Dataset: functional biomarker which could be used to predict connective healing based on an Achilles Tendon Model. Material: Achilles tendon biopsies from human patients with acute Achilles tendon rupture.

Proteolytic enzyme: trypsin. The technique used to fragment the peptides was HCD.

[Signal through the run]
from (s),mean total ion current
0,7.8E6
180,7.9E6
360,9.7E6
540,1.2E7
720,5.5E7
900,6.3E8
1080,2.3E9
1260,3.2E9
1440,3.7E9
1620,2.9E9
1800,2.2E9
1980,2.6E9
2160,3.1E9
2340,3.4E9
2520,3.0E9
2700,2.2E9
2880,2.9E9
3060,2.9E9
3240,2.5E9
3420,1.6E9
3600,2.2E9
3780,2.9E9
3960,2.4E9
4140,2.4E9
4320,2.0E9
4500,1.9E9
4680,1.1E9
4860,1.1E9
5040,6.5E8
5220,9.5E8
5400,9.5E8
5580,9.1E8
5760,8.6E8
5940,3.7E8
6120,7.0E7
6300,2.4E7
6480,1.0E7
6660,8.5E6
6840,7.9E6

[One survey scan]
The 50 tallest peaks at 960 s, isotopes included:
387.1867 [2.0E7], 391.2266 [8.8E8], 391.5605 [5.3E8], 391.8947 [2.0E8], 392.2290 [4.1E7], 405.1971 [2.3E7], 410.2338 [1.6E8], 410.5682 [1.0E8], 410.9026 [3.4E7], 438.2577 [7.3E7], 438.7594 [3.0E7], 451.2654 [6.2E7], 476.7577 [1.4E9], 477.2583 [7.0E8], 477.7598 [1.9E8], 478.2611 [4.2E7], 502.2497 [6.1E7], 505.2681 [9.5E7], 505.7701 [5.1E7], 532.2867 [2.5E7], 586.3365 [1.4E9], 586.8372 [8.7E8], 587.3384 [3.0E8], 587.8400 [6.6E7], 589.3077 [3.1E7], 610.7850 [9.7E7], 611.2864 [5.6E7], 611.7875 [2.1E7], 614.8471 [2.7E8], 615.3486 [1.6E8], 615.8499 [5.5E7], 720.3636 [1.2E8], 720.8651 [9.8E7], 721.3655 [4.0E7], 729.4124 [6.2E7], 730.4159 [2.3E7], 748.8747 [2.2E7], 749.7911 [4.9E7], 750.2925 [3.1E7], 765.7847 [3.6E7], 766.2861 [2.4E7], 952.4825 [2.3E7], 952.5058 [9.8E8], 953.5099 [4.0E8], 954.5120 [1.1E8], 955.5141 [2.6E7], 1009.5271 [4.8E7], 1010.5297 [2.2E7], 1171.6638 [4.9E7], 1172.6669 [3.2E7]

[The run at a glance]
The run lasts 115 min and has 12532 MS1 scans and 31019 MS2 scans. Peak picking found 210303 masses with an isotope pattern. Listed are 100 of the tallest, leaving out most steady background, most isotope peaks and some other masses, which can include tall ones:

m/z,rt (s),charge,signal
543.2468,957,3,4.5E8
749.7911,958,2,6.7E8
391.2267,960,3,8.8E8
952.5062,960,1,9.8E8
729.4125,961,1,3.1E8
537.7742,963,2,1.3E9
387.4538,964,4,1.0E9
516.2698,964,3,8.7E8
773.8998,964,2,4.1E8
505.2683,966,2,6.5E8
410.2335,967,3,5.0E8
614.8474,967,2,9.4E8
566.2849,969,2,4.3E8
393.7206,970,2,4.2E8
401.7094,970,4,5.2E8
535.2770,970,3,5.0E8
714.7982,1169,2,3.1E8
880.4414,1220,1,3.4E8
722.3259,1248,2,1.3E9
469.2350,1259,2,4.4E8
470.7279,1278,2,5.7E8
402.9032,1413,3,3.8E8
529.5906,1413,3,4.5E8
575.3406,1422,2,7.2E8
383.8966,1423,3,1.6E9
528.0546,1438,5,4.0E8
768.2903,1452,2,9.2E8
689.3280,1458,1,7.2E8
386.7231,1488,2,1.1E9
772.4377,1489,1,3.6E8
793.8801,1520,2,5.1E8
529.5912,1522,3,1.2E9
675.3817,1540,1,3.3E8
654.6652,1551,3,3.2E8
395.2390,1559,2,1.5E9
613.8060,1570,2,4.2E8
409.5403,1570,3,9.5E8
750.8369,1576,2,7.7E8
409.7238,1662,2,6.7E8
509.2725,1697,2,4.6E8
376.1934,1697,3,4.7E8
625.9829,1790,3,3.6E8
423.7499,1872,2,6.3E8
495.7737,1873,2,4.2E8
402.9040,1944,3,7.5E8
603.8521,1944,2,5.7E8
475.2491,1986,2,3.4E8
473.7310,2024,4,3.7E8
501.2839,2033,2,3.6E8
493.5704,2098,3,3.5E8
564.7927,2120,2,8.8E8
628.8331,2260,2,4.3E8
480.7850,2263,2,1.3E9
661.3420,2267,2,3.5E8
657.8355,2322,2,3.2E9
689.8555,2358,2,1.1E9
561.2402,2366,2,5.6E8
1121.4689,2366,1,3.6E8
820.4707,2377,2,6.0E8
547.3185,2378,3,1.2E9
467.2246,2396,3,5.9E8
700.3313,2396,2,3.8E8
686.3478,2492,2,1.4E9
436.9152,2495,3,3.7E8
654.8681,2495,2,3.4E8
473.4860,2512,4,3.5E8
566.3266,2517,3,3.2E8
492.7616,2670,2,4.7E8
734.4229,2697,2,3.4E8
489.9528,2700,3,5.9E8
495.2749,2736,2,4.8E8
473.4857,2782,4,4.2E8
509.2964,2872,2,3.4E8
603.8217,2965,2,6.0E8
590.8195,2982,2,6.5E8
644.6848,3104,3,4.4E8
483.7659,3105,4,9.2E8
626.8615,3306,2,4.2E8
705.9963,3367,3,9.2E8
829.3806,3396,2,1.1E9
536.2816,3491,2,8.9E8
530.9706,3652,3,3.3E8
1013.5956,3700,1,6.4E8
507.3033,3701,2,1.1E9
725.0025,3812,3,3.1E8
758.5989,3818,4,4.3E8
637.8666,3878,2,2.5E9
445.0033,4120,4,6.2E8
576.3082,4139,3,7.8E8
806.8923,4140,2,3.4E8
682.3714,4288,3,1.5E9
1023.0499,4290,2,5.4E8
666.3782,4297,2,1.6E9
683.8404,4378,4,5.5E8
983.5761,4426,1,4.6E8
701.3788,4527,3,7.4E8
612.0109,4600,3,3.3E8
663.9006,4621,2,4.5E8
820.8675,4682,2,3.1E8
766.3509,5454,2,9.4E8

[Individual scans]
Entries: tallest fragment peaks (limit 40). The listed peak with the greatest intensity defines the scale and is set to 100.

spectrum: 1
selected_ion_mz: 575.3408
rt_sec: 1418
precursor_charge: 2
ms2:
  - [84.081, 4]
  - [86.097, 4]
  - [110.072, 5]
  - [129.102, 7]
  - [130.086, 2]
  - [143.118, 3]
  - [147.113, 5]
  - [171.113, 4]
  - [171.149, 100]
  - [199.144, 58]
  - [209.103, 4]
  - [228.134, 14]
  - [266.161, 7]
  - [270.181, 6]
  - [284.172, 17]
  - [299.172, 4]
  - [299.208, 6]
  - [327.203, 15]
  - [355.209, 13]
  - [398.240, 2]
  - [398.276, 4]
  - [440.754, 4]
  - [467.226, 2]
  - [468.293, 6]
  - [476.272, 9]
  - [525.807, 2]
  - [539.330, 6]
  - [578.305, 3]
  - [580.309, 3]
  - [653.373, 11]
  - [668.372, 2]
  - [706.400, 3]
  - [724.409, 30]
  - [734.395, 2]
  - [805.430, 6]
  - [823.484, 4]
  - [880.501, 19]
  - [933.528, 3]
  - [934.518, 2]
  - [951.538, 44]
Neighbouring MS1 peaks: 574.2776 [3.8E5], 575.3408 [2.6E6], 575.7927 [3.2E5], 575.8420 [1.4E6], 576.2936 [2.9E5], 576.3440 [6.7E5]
Best match: VVAGVANALAHK (prob. 0.99)
Ion assignments: 171.149: a2, 199.144: b2, 951.538: y10, 724.409: y7, 880.501: y9, 284.172: y2, 327.203: b4, 228.134: internal VAG, 355.209: y3, 653.373: y6, 476.272: y10(2+), 129.102: y1-18, 266.161: y2-18, 270.181: b3, 299.208: a4, 468.293: y4, 539.330: y5, 147.113: y1, 110.072: immonium H, 823.484: y8, 171.113: internal VA, 209.103: internal AH, 86.097: immonium L/I, 299.172: internal NAL, 84.081: immonium K-17, 440.754: y9(2+), 143.118: internal VA-28, 130.086: y1-17, 934.518: y10-17, 525.807: y11(2+)

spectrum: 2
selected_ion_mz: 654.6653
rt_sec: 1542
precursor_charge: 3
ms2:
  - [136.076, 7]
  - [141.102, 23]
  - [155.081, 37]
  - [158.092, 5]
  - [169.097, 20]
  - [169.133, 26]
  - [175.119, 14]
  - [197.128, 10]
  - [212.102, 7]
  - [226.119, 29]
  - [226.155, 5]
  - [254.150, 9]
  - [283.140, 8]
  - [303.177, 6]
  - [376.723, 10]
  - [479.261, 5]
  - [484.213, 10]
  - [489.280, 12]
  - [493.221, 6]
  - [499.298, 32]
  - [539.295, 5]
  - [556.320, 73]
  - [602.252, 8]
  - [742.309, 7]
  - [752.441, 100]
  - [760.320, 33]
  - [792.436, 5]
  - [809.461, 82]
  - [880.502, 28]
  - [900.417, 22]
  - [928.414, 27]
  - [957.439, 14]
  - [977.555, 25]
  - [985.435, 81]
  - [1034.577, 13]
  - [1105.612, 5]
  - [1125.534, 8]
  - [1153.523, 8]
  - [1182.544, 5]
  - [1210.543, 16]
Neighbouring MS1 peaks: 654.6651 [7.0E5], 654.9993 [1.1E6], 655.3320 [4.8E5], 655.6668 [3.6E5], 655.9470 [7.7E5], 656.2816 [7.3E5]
Best match: SGDRGETGPAGPAGPVGPVGAR (prob. 0.99)
Ion assignments: 752.441: y8, 809.461: y9, 985.435: b11, 556.320: y6, 155.081: internal GP, 760.320: b8, 499.298: y5, 226.119: internal GPA, 880.502: y10, 928.414: b10, 169.133: internal PV-28, 977.555: y11, 141.102: internal PA-28, 900.417: a10, 169.097: internal PA, 1210.543: b14, 957.439: a11, 175.119: y1, 1034.577: y12, 489.280: y11(2+), 197.128: internal PV, 376.723: y8(2+), 484.213: b11-18(2+), 254.150: internal GPV, 283.140: internal GPAG, 602.252: b6, 1153.523: b13, 1125.534: a13, 742.309: b8-18, 303.177: y3, 493.221: b11(2+), 539.295: y6-17, 479.261: internal PAGPVG, 1182.544: a14, 1105.612: y13, 792.436: y9-17, 158.092: y1-17

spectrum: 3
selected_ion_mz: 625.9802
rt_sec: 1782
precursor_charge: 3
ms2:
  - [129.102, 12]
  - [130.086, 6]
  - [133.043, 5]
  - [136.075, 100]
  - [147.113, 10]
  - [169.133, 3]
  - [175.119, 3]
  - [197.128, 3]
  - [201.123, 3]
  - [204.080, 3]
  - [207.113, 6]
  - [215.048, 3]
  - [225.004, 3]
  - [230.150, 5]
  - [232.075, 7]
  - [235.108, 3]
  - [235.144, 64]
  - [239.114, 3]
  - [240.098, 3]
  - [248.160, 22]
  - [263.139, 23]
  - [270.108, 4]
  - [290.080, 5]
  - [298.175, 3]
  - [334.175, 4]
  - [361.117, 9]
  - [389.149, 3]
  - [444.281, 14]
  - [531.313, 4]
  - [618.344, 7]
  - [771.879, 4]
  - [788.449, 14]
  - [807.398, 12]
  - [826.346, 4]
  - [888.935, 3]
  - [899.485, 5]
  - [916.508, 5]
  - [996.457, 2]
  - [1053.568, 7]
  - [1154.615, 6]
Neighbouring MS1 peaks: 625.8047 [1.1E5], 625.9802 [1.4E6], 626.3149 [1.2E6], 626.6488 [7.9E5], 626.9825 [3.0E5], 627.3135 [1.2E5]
Best match: VYAC[Carbamidomethyl]EVTHQGLSSPVTK (prob. 0.99)
Ion assignments: 136.075: immonium Y, 235.144: a2, 263.139: b2, 248.160: y2, 444.281: y4, 788.449: y8, 807.398: y15(2+), 129.102: y1-18, 147.113: y1, 361.117: internal AC[Carbamidomethyl]E, 232.075: internal AC[Carbamidomethyl], 1053.568: y10, 618.344: y6, 207.113: internal YA-28, 1154.615: y11, 130.086: y1-17, 916.508: y9, 133.043: immonium C(cam), 899.485: y9-17, 230.150: y2-18, 290.080: internal C[Carbamidomethyl]E, 771.879: y14(2+), 531.313: y5, 334.175: b3, 169.133: internal PV-28, 235.108: internal YA, 239.114: internal TH, 298.175: internal PVT, 197.128: internal PV, 888.935: y16(2+), 389.149: internal C[Carbamidomethyl]EV, 201.123: internal VT, 204.080: internal AC[Carbamidomethyl]-28

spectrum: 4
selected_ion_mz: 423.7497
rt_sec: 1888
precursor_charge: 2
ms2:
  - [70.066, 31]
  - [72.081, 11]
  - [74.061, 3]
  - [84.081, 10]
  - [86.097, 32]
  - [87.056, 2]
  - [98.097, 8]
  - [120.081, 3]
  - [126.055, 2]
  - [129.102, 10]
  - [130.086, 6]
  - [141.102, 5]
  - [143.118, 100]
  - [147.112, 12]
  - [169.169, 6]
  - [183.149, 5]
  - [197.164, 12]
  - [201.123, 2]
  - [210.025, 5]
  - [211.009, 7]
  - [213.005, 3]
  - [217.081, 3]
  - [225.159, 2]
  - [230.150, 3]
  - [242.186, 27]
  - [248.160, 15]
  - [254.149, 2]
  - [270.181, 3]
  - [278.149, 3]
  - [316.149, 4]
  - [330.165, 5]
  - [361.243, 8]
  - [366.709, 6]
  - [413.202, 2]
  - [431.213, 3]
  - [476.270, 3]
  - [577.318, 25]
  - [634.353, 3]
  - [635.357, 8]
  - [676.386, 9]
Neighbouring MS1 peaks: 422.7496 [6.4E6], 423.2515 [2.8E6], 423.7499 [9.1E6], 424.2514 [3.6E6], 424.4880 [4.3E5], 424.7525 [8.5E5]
Best match: [Carbamidomethyl]-LVTDLTK (prob. 0.90)
Ion assignments: 143.118: a1, 86.097: immonium L/I, 242.186: a2, 577.318: y5, 248.160: y2, 147.112: y1, 72.081: immonium V, 129.102: y1-18, 84.081: immonium K-17, 676.386: y6, 361.243: y3, 130.086: y1-17, 330.165: internal TDL, 316.149: internal VTD, 230.150: y2-18, 74.061: immonium T, 476.270: y4, 217.081: internal TD, 431.213: internal TDLT, 270.181: b2, 201.123: internal VT

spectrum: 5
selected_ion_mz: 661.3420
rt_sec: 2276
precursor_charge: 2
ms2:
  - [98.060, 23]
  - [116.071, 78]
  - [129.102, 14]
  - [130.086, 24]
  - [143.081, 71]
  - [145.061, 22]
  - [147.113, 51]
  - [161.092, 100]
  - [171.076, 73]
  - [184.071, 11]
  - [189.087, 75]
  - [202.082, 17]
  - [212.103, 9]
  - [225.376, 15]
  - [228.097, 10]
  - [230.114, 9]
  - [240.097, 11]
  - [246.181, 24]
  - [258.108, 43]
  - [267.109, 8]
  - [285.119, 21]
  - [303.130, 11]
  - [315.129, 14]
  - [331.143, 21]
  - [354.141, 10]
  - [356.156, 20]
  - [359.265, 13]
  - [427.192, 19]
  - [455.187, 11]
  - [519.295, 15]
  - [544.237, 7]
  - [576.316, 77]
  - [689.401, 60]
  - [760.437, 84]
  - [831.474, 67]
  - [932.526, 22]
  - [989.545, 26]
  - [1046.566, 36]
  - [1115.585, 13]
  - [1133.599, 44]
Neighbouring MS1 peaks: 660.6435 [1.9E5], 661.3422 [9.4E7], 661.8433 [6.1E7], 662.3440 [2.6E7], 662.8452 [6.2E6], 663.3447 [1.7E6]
Best match: STSGGTAALGC[Carbamidomethyl]LVK (prob. 0.99)
Ion assignments: 161.092: a2, 760.437: y7, 576.316: y5, 189.087: b2, 171.076: b2-18, 143.081: internal AA, 831.474: y8, 689.401: y6, 147.113: y1, 1133.599: y12, 258.108: b3-18, 1046.566: y11, 989.545: y10, 246.181: y2, 130.086: y1-17, 145.061: internal SG, 932.526: y9, 331.143: internal LGC[Carbamidomethyl], 202.082: internal SGG, 519.295: y4, 129.102: y1-18, 315.129: b4-18, 359.265: y3, 1115.585: y12-18, 303.130: internal TSGG, 184.071: internal SGG-18, 230.114: internal GTA, 212.103: internal GTA-18, 544.237: b7-18

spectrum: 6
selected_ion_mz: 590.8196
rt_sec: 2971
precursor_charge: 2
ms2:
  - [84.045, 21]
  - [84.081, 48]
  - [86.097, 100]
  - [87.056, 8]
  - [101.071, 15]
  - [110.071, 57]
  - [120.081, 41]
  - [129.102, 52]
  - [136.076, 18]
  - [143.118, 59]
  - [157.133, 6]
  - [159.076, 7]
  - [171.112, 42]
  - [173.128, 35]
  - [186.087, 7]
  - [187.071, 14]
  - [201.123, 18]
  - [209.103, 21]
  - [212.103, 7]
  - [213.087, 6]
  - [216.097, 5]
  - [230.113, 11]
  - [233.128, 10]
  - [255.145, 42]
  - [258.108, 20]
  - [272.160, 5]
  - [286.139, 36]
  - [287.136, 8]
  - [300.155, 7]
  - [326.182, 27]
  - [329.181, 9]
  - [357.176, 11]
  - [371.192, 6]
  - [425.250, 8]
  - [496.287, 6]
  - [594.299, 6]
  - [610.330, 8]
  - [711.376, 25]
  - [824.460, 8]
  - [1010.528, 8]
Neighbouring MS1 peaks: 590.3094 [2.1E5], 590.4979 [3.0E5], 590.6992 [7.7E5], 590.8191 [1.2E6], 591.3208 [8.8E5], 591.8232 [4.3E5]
Best match: VADALTNAVAHV (prob. 0.99)
Ion assignments: 86.097: immonium L/I, 143.118: a2, 110.071: immonium H, 255.145: y2, 171.112: b2, 286.139: b3, 326.182: y3, 711.376: y7, 209.103: internal AH, 258.108: internal ADA, 187.071: internal AD, 357.176: b4, 329.181: a4, 610.330: y6, 87.056: immonium N, 425.250: y4, 824.460: y8, 287.136: internal TNA, 1010.528: y10, 300.155: internal DAL, 159.076: internal AD-28, 186.087: internal NA, 496.287: y5, 371.192: internal ADAL, 216.097: internal TN

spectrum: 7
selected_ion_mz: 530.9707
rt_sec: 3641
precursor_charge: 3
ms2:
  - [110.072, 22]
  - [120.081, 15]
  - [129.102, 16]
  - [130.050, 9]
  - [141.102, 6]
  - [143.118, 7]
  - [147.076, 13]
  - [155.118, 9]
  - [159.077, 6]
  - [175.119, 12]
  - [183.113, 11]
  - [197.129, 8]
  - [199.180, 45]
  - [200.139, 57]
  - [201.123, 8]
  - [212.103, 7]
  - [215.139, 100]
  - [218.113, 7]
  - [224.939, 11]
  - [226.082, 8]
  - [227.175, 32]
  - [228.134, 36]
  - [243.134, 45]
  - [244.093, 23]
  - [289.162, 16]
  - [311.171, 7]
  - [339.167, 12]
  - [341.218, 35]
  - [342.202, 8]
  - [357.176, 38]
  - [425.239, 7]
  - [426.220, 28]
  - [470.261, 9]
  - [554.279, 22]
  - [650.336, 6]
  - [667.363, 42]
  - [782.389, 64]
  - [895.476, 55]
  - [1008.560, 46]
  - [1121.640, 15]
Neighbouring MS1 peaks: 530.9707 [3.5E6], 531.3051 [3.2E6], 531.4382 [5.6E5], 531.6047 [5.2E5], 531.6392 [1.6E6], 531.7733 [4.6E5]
Best match: LENLLLLDLQHNR (prob. 0.99)
Ion assignments: 215.139: a2, 782.389: y6, 200.139: internal NL-28, 895.476: y7, 1008.560: y8, 199.180: internal LL-28, 243.134: b2, 667.363: y5, 357.176: b3, 228.134: internal NL, 341.218: internal NLL, 227.175: internal LL, 426.220: y3, 244.093: internal EN, 554.279: y4, 110.072: immonium H, 289.162: y2, 1121.640: y9, 175.119: y1, 339.167: b3-18, 470.261: b4, 226.082: internal EN-18, 342.202: internal LLD, 650.336: y5-17

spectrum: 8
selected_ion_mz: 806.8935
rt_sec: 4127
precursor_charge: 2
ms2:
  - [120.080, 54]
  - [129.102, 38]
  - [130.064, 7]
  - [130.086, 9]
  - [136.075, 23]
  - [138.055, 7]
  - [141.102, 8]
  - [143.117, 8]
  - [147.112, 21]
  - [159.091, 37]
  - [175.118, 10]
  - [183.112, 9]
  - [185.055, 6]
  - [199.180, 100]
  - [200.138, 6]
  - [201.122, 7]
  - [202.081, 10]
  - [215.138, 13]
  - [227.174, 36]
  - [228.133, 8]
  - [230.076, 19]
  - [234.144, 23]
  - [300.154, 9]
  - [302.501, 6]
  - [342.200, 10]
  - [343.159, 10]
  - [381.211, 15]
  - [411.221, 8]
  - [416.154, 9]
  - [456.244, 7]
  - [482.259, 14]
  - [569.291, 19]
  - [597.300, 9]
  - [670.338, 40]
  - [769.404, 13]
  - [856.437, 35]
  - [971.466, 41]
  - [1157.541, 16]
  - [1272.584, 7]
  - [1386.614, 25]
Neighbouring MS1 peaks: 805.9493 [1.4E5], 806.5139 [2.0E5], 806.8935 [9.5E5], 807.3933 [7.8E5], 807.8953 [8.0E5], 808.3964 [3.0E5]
Best match: LLDNWDSVTSTFSK (prob. 0.99)
Ion assignments: 199.180: a2, 120.080: immonium F, 971.466: y9, 670.338: y6, 129.102: y1-18, 159.091: immonium W, 227.174: b2, 856.437: y8, 1386.614: y12, 234.144: y2, 147.112: y1, 230.076: internal DN, 569.291: y5, 1157.541: y10, 381.211: y3, 482.259: y4, 769.404: y7, 343.159: internal LDN, 202.081: internal DN-28, 342.200: b3, 130.086: y1-17, 183.112: internal VT-18, 416.154: internal DNW, 456.244: b4, 201.122: internal VT

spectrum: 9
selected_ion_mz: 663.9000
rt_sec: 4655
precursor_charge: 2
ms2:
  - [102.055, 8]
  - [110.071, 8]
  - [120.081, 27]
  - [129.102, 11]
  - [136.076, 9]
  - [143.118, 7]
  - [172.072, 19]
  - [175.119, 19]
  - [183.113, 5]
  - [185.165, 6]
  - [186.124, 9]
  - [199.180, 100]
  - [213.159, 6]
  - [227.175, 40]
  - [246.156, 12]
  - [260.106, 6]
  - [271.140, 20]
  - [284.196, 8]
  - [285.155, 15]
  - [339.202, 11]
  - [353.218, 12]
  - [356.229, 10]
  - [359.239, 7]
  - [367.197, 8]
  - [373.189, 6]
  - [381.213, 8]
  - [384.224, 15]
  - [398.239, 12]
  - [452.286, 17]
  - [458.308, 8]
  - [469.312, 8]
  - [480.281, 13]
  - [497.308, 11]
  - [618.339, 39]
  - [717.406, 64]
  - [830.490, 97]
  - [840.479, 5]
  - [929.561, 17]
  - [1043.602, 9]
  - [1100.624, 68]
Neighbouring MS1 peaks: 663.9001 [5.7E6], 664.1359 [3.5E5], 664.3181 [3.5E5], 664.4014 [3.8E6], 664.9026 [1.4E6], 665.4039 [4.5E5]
Best match: LLGNVLVC[Carbamidomethyl]VLAR (prob. 0.99)
Ion assignments: 199.180: a2, 830.490: y7, 1100.624: y10, 717.406: y6, 227.175: b2, 618.339: y5, 271.140: internal GNV, 172.072: internal GN, 175.119: y1, 929.561: y8, 285.155: internal LGN, 384.224: internal LGNV, 480.281: b5-17, 246.156: y2, 398.239: b4, 497.308: b5, 1043.602: y9, 284.196: b3, 381.213: b4-17, 458.308: y4, 469.312: a5, 359.239: y3, 260.106: internal VC[Carbamidomethyl], 185.165: internal VL-28, 373.189: internal LVC[Carbamidomethyl], 213.159: internal VL

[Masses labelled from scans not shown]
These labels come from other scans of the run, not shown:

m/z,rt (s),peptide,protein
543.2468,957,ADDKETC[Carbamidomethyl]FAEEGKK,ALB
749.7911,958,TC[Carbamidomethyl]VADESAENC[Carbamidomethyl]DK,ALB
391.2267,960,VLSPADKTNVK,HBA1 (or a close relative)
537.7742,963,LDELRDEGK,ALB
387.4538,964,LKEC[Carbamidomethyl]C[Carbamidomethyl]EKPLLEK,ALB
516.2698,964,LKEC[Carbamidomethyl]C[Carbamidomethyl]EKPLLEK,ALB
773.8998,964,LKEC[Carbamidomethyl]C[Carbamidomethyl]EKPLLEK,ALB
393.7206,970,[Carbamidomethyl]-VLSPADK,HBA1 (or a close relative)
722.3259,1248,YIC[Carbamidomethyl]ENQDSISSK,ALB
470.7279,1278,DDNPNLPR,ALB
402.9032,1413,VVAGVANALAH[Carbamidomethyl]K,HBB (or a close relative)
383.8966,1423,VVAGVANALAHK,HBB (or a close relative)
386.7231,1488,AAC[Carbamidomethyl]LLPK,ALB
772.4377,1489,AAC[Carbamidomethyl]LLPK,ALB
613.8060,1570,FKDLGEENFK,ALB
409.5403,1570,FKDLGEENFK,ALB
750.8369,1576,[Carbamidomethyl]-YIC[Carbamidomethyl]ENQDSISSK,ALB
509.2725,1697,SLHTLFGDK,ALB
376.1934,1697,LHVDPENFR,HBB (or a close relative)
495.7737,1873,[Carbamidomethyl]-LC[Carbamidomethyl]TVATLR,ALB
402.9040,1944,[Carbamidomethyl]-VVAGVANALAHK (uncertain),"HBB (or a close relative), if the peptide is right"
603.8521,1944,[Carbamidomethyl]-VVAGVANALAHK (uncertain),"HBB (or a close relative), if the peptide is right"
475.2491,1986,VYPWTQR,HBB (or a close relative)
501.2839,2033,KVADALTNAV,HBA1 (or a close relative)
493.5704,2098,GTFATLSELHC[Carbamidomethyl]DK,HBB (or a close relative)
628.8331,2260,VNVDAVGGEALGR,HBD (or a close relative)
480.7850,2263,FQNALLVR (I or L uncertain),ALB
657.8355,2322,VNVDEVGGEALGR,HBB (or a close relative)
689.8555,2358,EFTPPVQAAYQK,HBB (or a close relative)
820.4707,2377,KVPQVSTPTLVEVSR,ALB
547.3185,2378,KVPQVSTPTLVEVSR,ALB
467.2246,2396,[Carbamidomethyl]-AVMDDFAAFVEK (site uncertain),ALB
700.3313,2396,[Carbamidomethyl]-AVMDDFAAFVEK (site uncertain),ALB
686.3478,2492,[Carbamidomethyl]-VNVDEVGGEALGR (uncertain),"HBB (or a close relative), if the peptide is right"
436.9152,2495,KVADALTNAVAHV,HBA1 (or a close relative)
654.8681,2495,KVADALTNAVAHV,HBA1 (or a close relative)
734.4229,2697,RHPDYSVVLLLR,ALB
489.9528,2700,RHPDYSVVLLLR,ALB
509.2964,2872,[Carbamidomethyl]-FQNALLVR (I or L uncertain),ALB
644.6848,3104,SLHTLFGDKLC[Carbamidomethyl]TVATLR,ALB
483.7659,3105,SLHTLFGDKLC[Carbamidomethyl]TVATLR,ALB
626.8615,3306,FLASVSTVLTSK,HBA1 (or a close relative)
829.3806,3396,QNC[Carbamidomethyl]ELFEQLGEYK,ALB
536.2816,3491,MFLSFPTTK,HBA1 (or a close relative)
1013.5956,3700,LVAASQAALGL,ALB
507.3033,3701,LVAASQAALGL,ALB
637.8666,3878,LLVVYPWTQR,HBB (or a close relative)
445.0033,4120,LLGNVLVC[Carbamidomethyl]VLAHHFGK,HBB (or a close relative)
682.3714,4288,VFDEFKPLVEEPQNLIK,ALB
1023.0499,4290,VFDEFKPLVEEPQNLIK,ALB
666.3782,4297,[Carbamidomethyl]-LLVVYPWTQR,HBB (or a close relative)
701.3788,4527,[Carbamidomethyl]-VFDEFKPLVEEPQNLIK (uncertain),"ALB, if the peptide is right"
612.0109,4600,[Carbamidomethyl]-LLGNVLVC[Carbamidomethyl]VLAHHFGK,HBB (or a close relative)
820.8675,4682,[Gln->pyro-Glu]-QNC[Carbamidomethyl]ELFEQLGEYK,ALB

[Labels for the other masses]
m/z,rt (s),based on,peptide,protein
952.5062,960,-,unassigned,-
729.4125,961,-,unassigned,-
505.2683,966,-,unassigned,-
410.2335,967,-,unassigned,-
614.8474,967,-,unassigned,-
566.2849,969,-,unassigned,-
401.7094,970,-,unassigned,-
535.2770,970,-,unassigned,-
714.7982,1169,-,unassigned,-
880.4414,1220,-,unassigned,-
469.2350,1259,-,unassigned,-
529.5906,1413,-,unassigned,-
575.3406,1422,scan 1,VVAGVANALAHK,HBB (or a close relative)
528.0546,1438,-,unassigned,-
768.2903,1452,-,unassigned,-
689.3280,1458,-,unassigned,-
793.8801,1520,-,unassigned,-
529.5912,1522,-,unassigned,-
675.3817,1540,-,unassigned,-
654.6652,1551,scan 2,SGDRGETGPAGPAGPVGPVGAR,COL1A1
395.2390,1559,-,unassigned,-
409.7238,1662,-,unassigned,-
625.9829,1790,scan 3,VYAC[Carbamidomethyl]EVTHQGLSSPVTK,Immunoglobulin kappa light chain (P0DOX7) (or a close relative)
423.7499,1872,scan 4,[Carbamidomethyl]-LVTDLTK,ALB
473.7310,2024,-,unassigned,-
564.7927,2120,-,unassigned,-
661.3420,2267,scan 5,STSGGTAALGC[Carbamidomethyl]LVK,Immunoglobulin gamma-1 heavy chain (P0DOX5) (or a close relative)
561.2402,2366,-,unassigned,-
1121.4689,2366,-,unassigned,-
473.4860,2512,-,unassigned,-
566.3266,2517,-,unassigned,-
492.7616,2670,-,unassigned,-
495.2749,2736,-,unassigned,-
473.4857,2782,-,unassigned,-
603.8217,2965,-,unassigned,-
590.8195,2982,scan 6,VADALTNAVAHV,HBA1 (or a close relative)
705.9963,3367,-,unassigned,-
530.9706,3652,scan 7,LENLLLLDLQHNR,PRELP
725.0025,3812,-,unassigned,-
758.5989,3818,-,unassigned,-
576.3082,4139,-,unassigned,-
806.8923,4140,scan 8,LLDNWDSVTSTFSK,APOA1
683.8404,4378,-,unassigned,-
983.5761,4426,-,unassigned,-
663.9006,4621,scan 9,LLGNVLVC[Carbamidomethyl]VLAR,HBD (or a close relative)
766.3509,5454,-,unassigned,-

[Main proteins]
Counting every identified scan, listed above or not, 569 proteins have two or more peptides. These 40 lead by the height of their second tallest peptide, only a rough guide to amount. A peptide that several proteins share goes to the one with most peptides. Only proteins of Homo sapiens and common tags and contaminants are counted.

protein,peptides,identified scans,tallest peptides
"Hemoglobin subunit beta (HBB, P68871)",73,312,3.2E9 2.5E9 1.7E9
"Albumin (ALB, P02768)",194,780,1.5E9 1.5E9 1.4E9
"Hemoglobin subunit alpha (HBA1, P69905)",84,329,2.4E9 1.4E9 1.0E9
"Hemoglobin subunit delta (HBD, P02042)",11,37,4.5E8 4.3E8 4.9E7
"Prolargin (PRELP, P51888)",49,108,3.3E8 2.8E8 2.1E8
"Decorin (DCN, P07585)",48,113,2.8E8 2.6E8 1.4E8
Immunoglobulin gamma-1 heavy chain (P0DOX5),27,92,3.5E8 2.3E8 2.2E8
"Apolipoprotein A-I (APOA1, P02647)",36,87,3.4E8 2.2E8 1.6E8
"Trypsin (P00761, Sus scrofa), a common contaminant",7,14,2.7E8 2.0E8 1.0E8
"Cartilage oligomeric matrix protein (COMP, P49747)",48,119,2.0E8 1.9E8 1.6E8
Immunoglobulin kappa light chain (P0DOX7),19,75,3.6E8 1.8E8 1.1E8
"Actin, cytoplasmic 2 (ACTG1, P63261)",45,70,2.3E8 1.7E8 1.5E8
"Alpha-1-antitrypsin (SERPINA1, P01009)",47,109,2.6E8 1.6E8 1.4E8
"Immunoglobulin heavy constant gamma 2 (IGHG2, P01859)",14,46,2.4E8 1.5E8 7.6E7
"Biglycan (BGN, P21810)",30,66,1.7E8 1.4E8 6.9E7
Immunoglobulin lambda-1 light chain (P0DOX8) (or a close relative),15,39,1.8E8 1.2E8 5.5E7
"Collagen alpha-3(VI) chain (COL6A3, P12111)",194,354,1.3E8 1.1E8 1.0E8
"Serotransferrin (TF, P02787)",67,148,1.5E8 1.1E8 9.9E7
"Collagen alpha-1(I) chain (COL1A1, P02452)",31,50,3.2E8 1.1E8 6.1E7
"Lumican (LUM, P51884)",23,46,1.0E8 1.0E8 6.4E7
"Collagen alpha-1(VI) chain (COL6A1, P12109)",58,122,1.0E8 9.8E7 9.5E7
"Haptoglobin (HP, P00738)",36,74,1.0E8 9.8E7 5.8E7
"Fibromodulin (FMOD, Q06828)",18,35,1.1E8 9.6E7 7.0E7
"Collagen alpha-2(I) chain (COL1A2, P08123)",19,32,1.2E8 9.5E7 9.0E7
"Histone H4 (H4C1, P62805)",9,13,1.4E8 9.4E7 1.4E7
"Histone H2AX (H2AX, P16104) (or a close relative)",16,26,1.6E8 9.3E7 6.9E6
"Collagen alpha-2(VI) chain (COL6A2, P12110)",39,77,1.0E8 9.2E7 6.5E7
"Neutrophil defensin 3 (DEFA3, P59666) (or a close relative)",5,12,1.0E8 8.3E7 5.6E7
"Immunoglobulin heavy constant alpha 1 (IGHA1, P01876)",18,48,9.2E7 8.2E7 8.2E7
"Clusterin (CLU, P10909)",30,50,1.1E8 7.9E7 4.0E7
"Apolipoprotein A-II (APOA2, P02652)",11,20,1.1E8 7.8E7 2.0E7
"Fibrinogen gamma chain (FGG, P02679)",31,67,8.2E7 7.7E7 7.0E7
"Serum amyloid P-component (APCS, P02743)",9,18,7.7E7 7.4E7 5.9E7
"Histone H2B type 1-D (H2BC5, P58876) (or a close relative)",9,13,9.1E7 7.4E7 4.0E7
"Hemopexin (HPX, P02790)",31,63,7.0E7 7.0E7 6.6E7
"Vimentin (VIM, P08670)",51,96,7.6E7 6.6E7 6.6E7
"Histone H3.3 (H3-3A, P84243)",9,10,1.5E8 6.4E7 4.3E7
"Peroxiredoxin-2 (PRDX2, P32119)",21,46,1.1E8 6.0E7 4.8E7
"Carbonic anhydrase 1 (CA1, P00915)",20,44,1.6E8 5.8E7 5.6E7
"Protein S100-A9 (S100A9, P06702)",9,15,8.1E7 5.8E7 2.4E7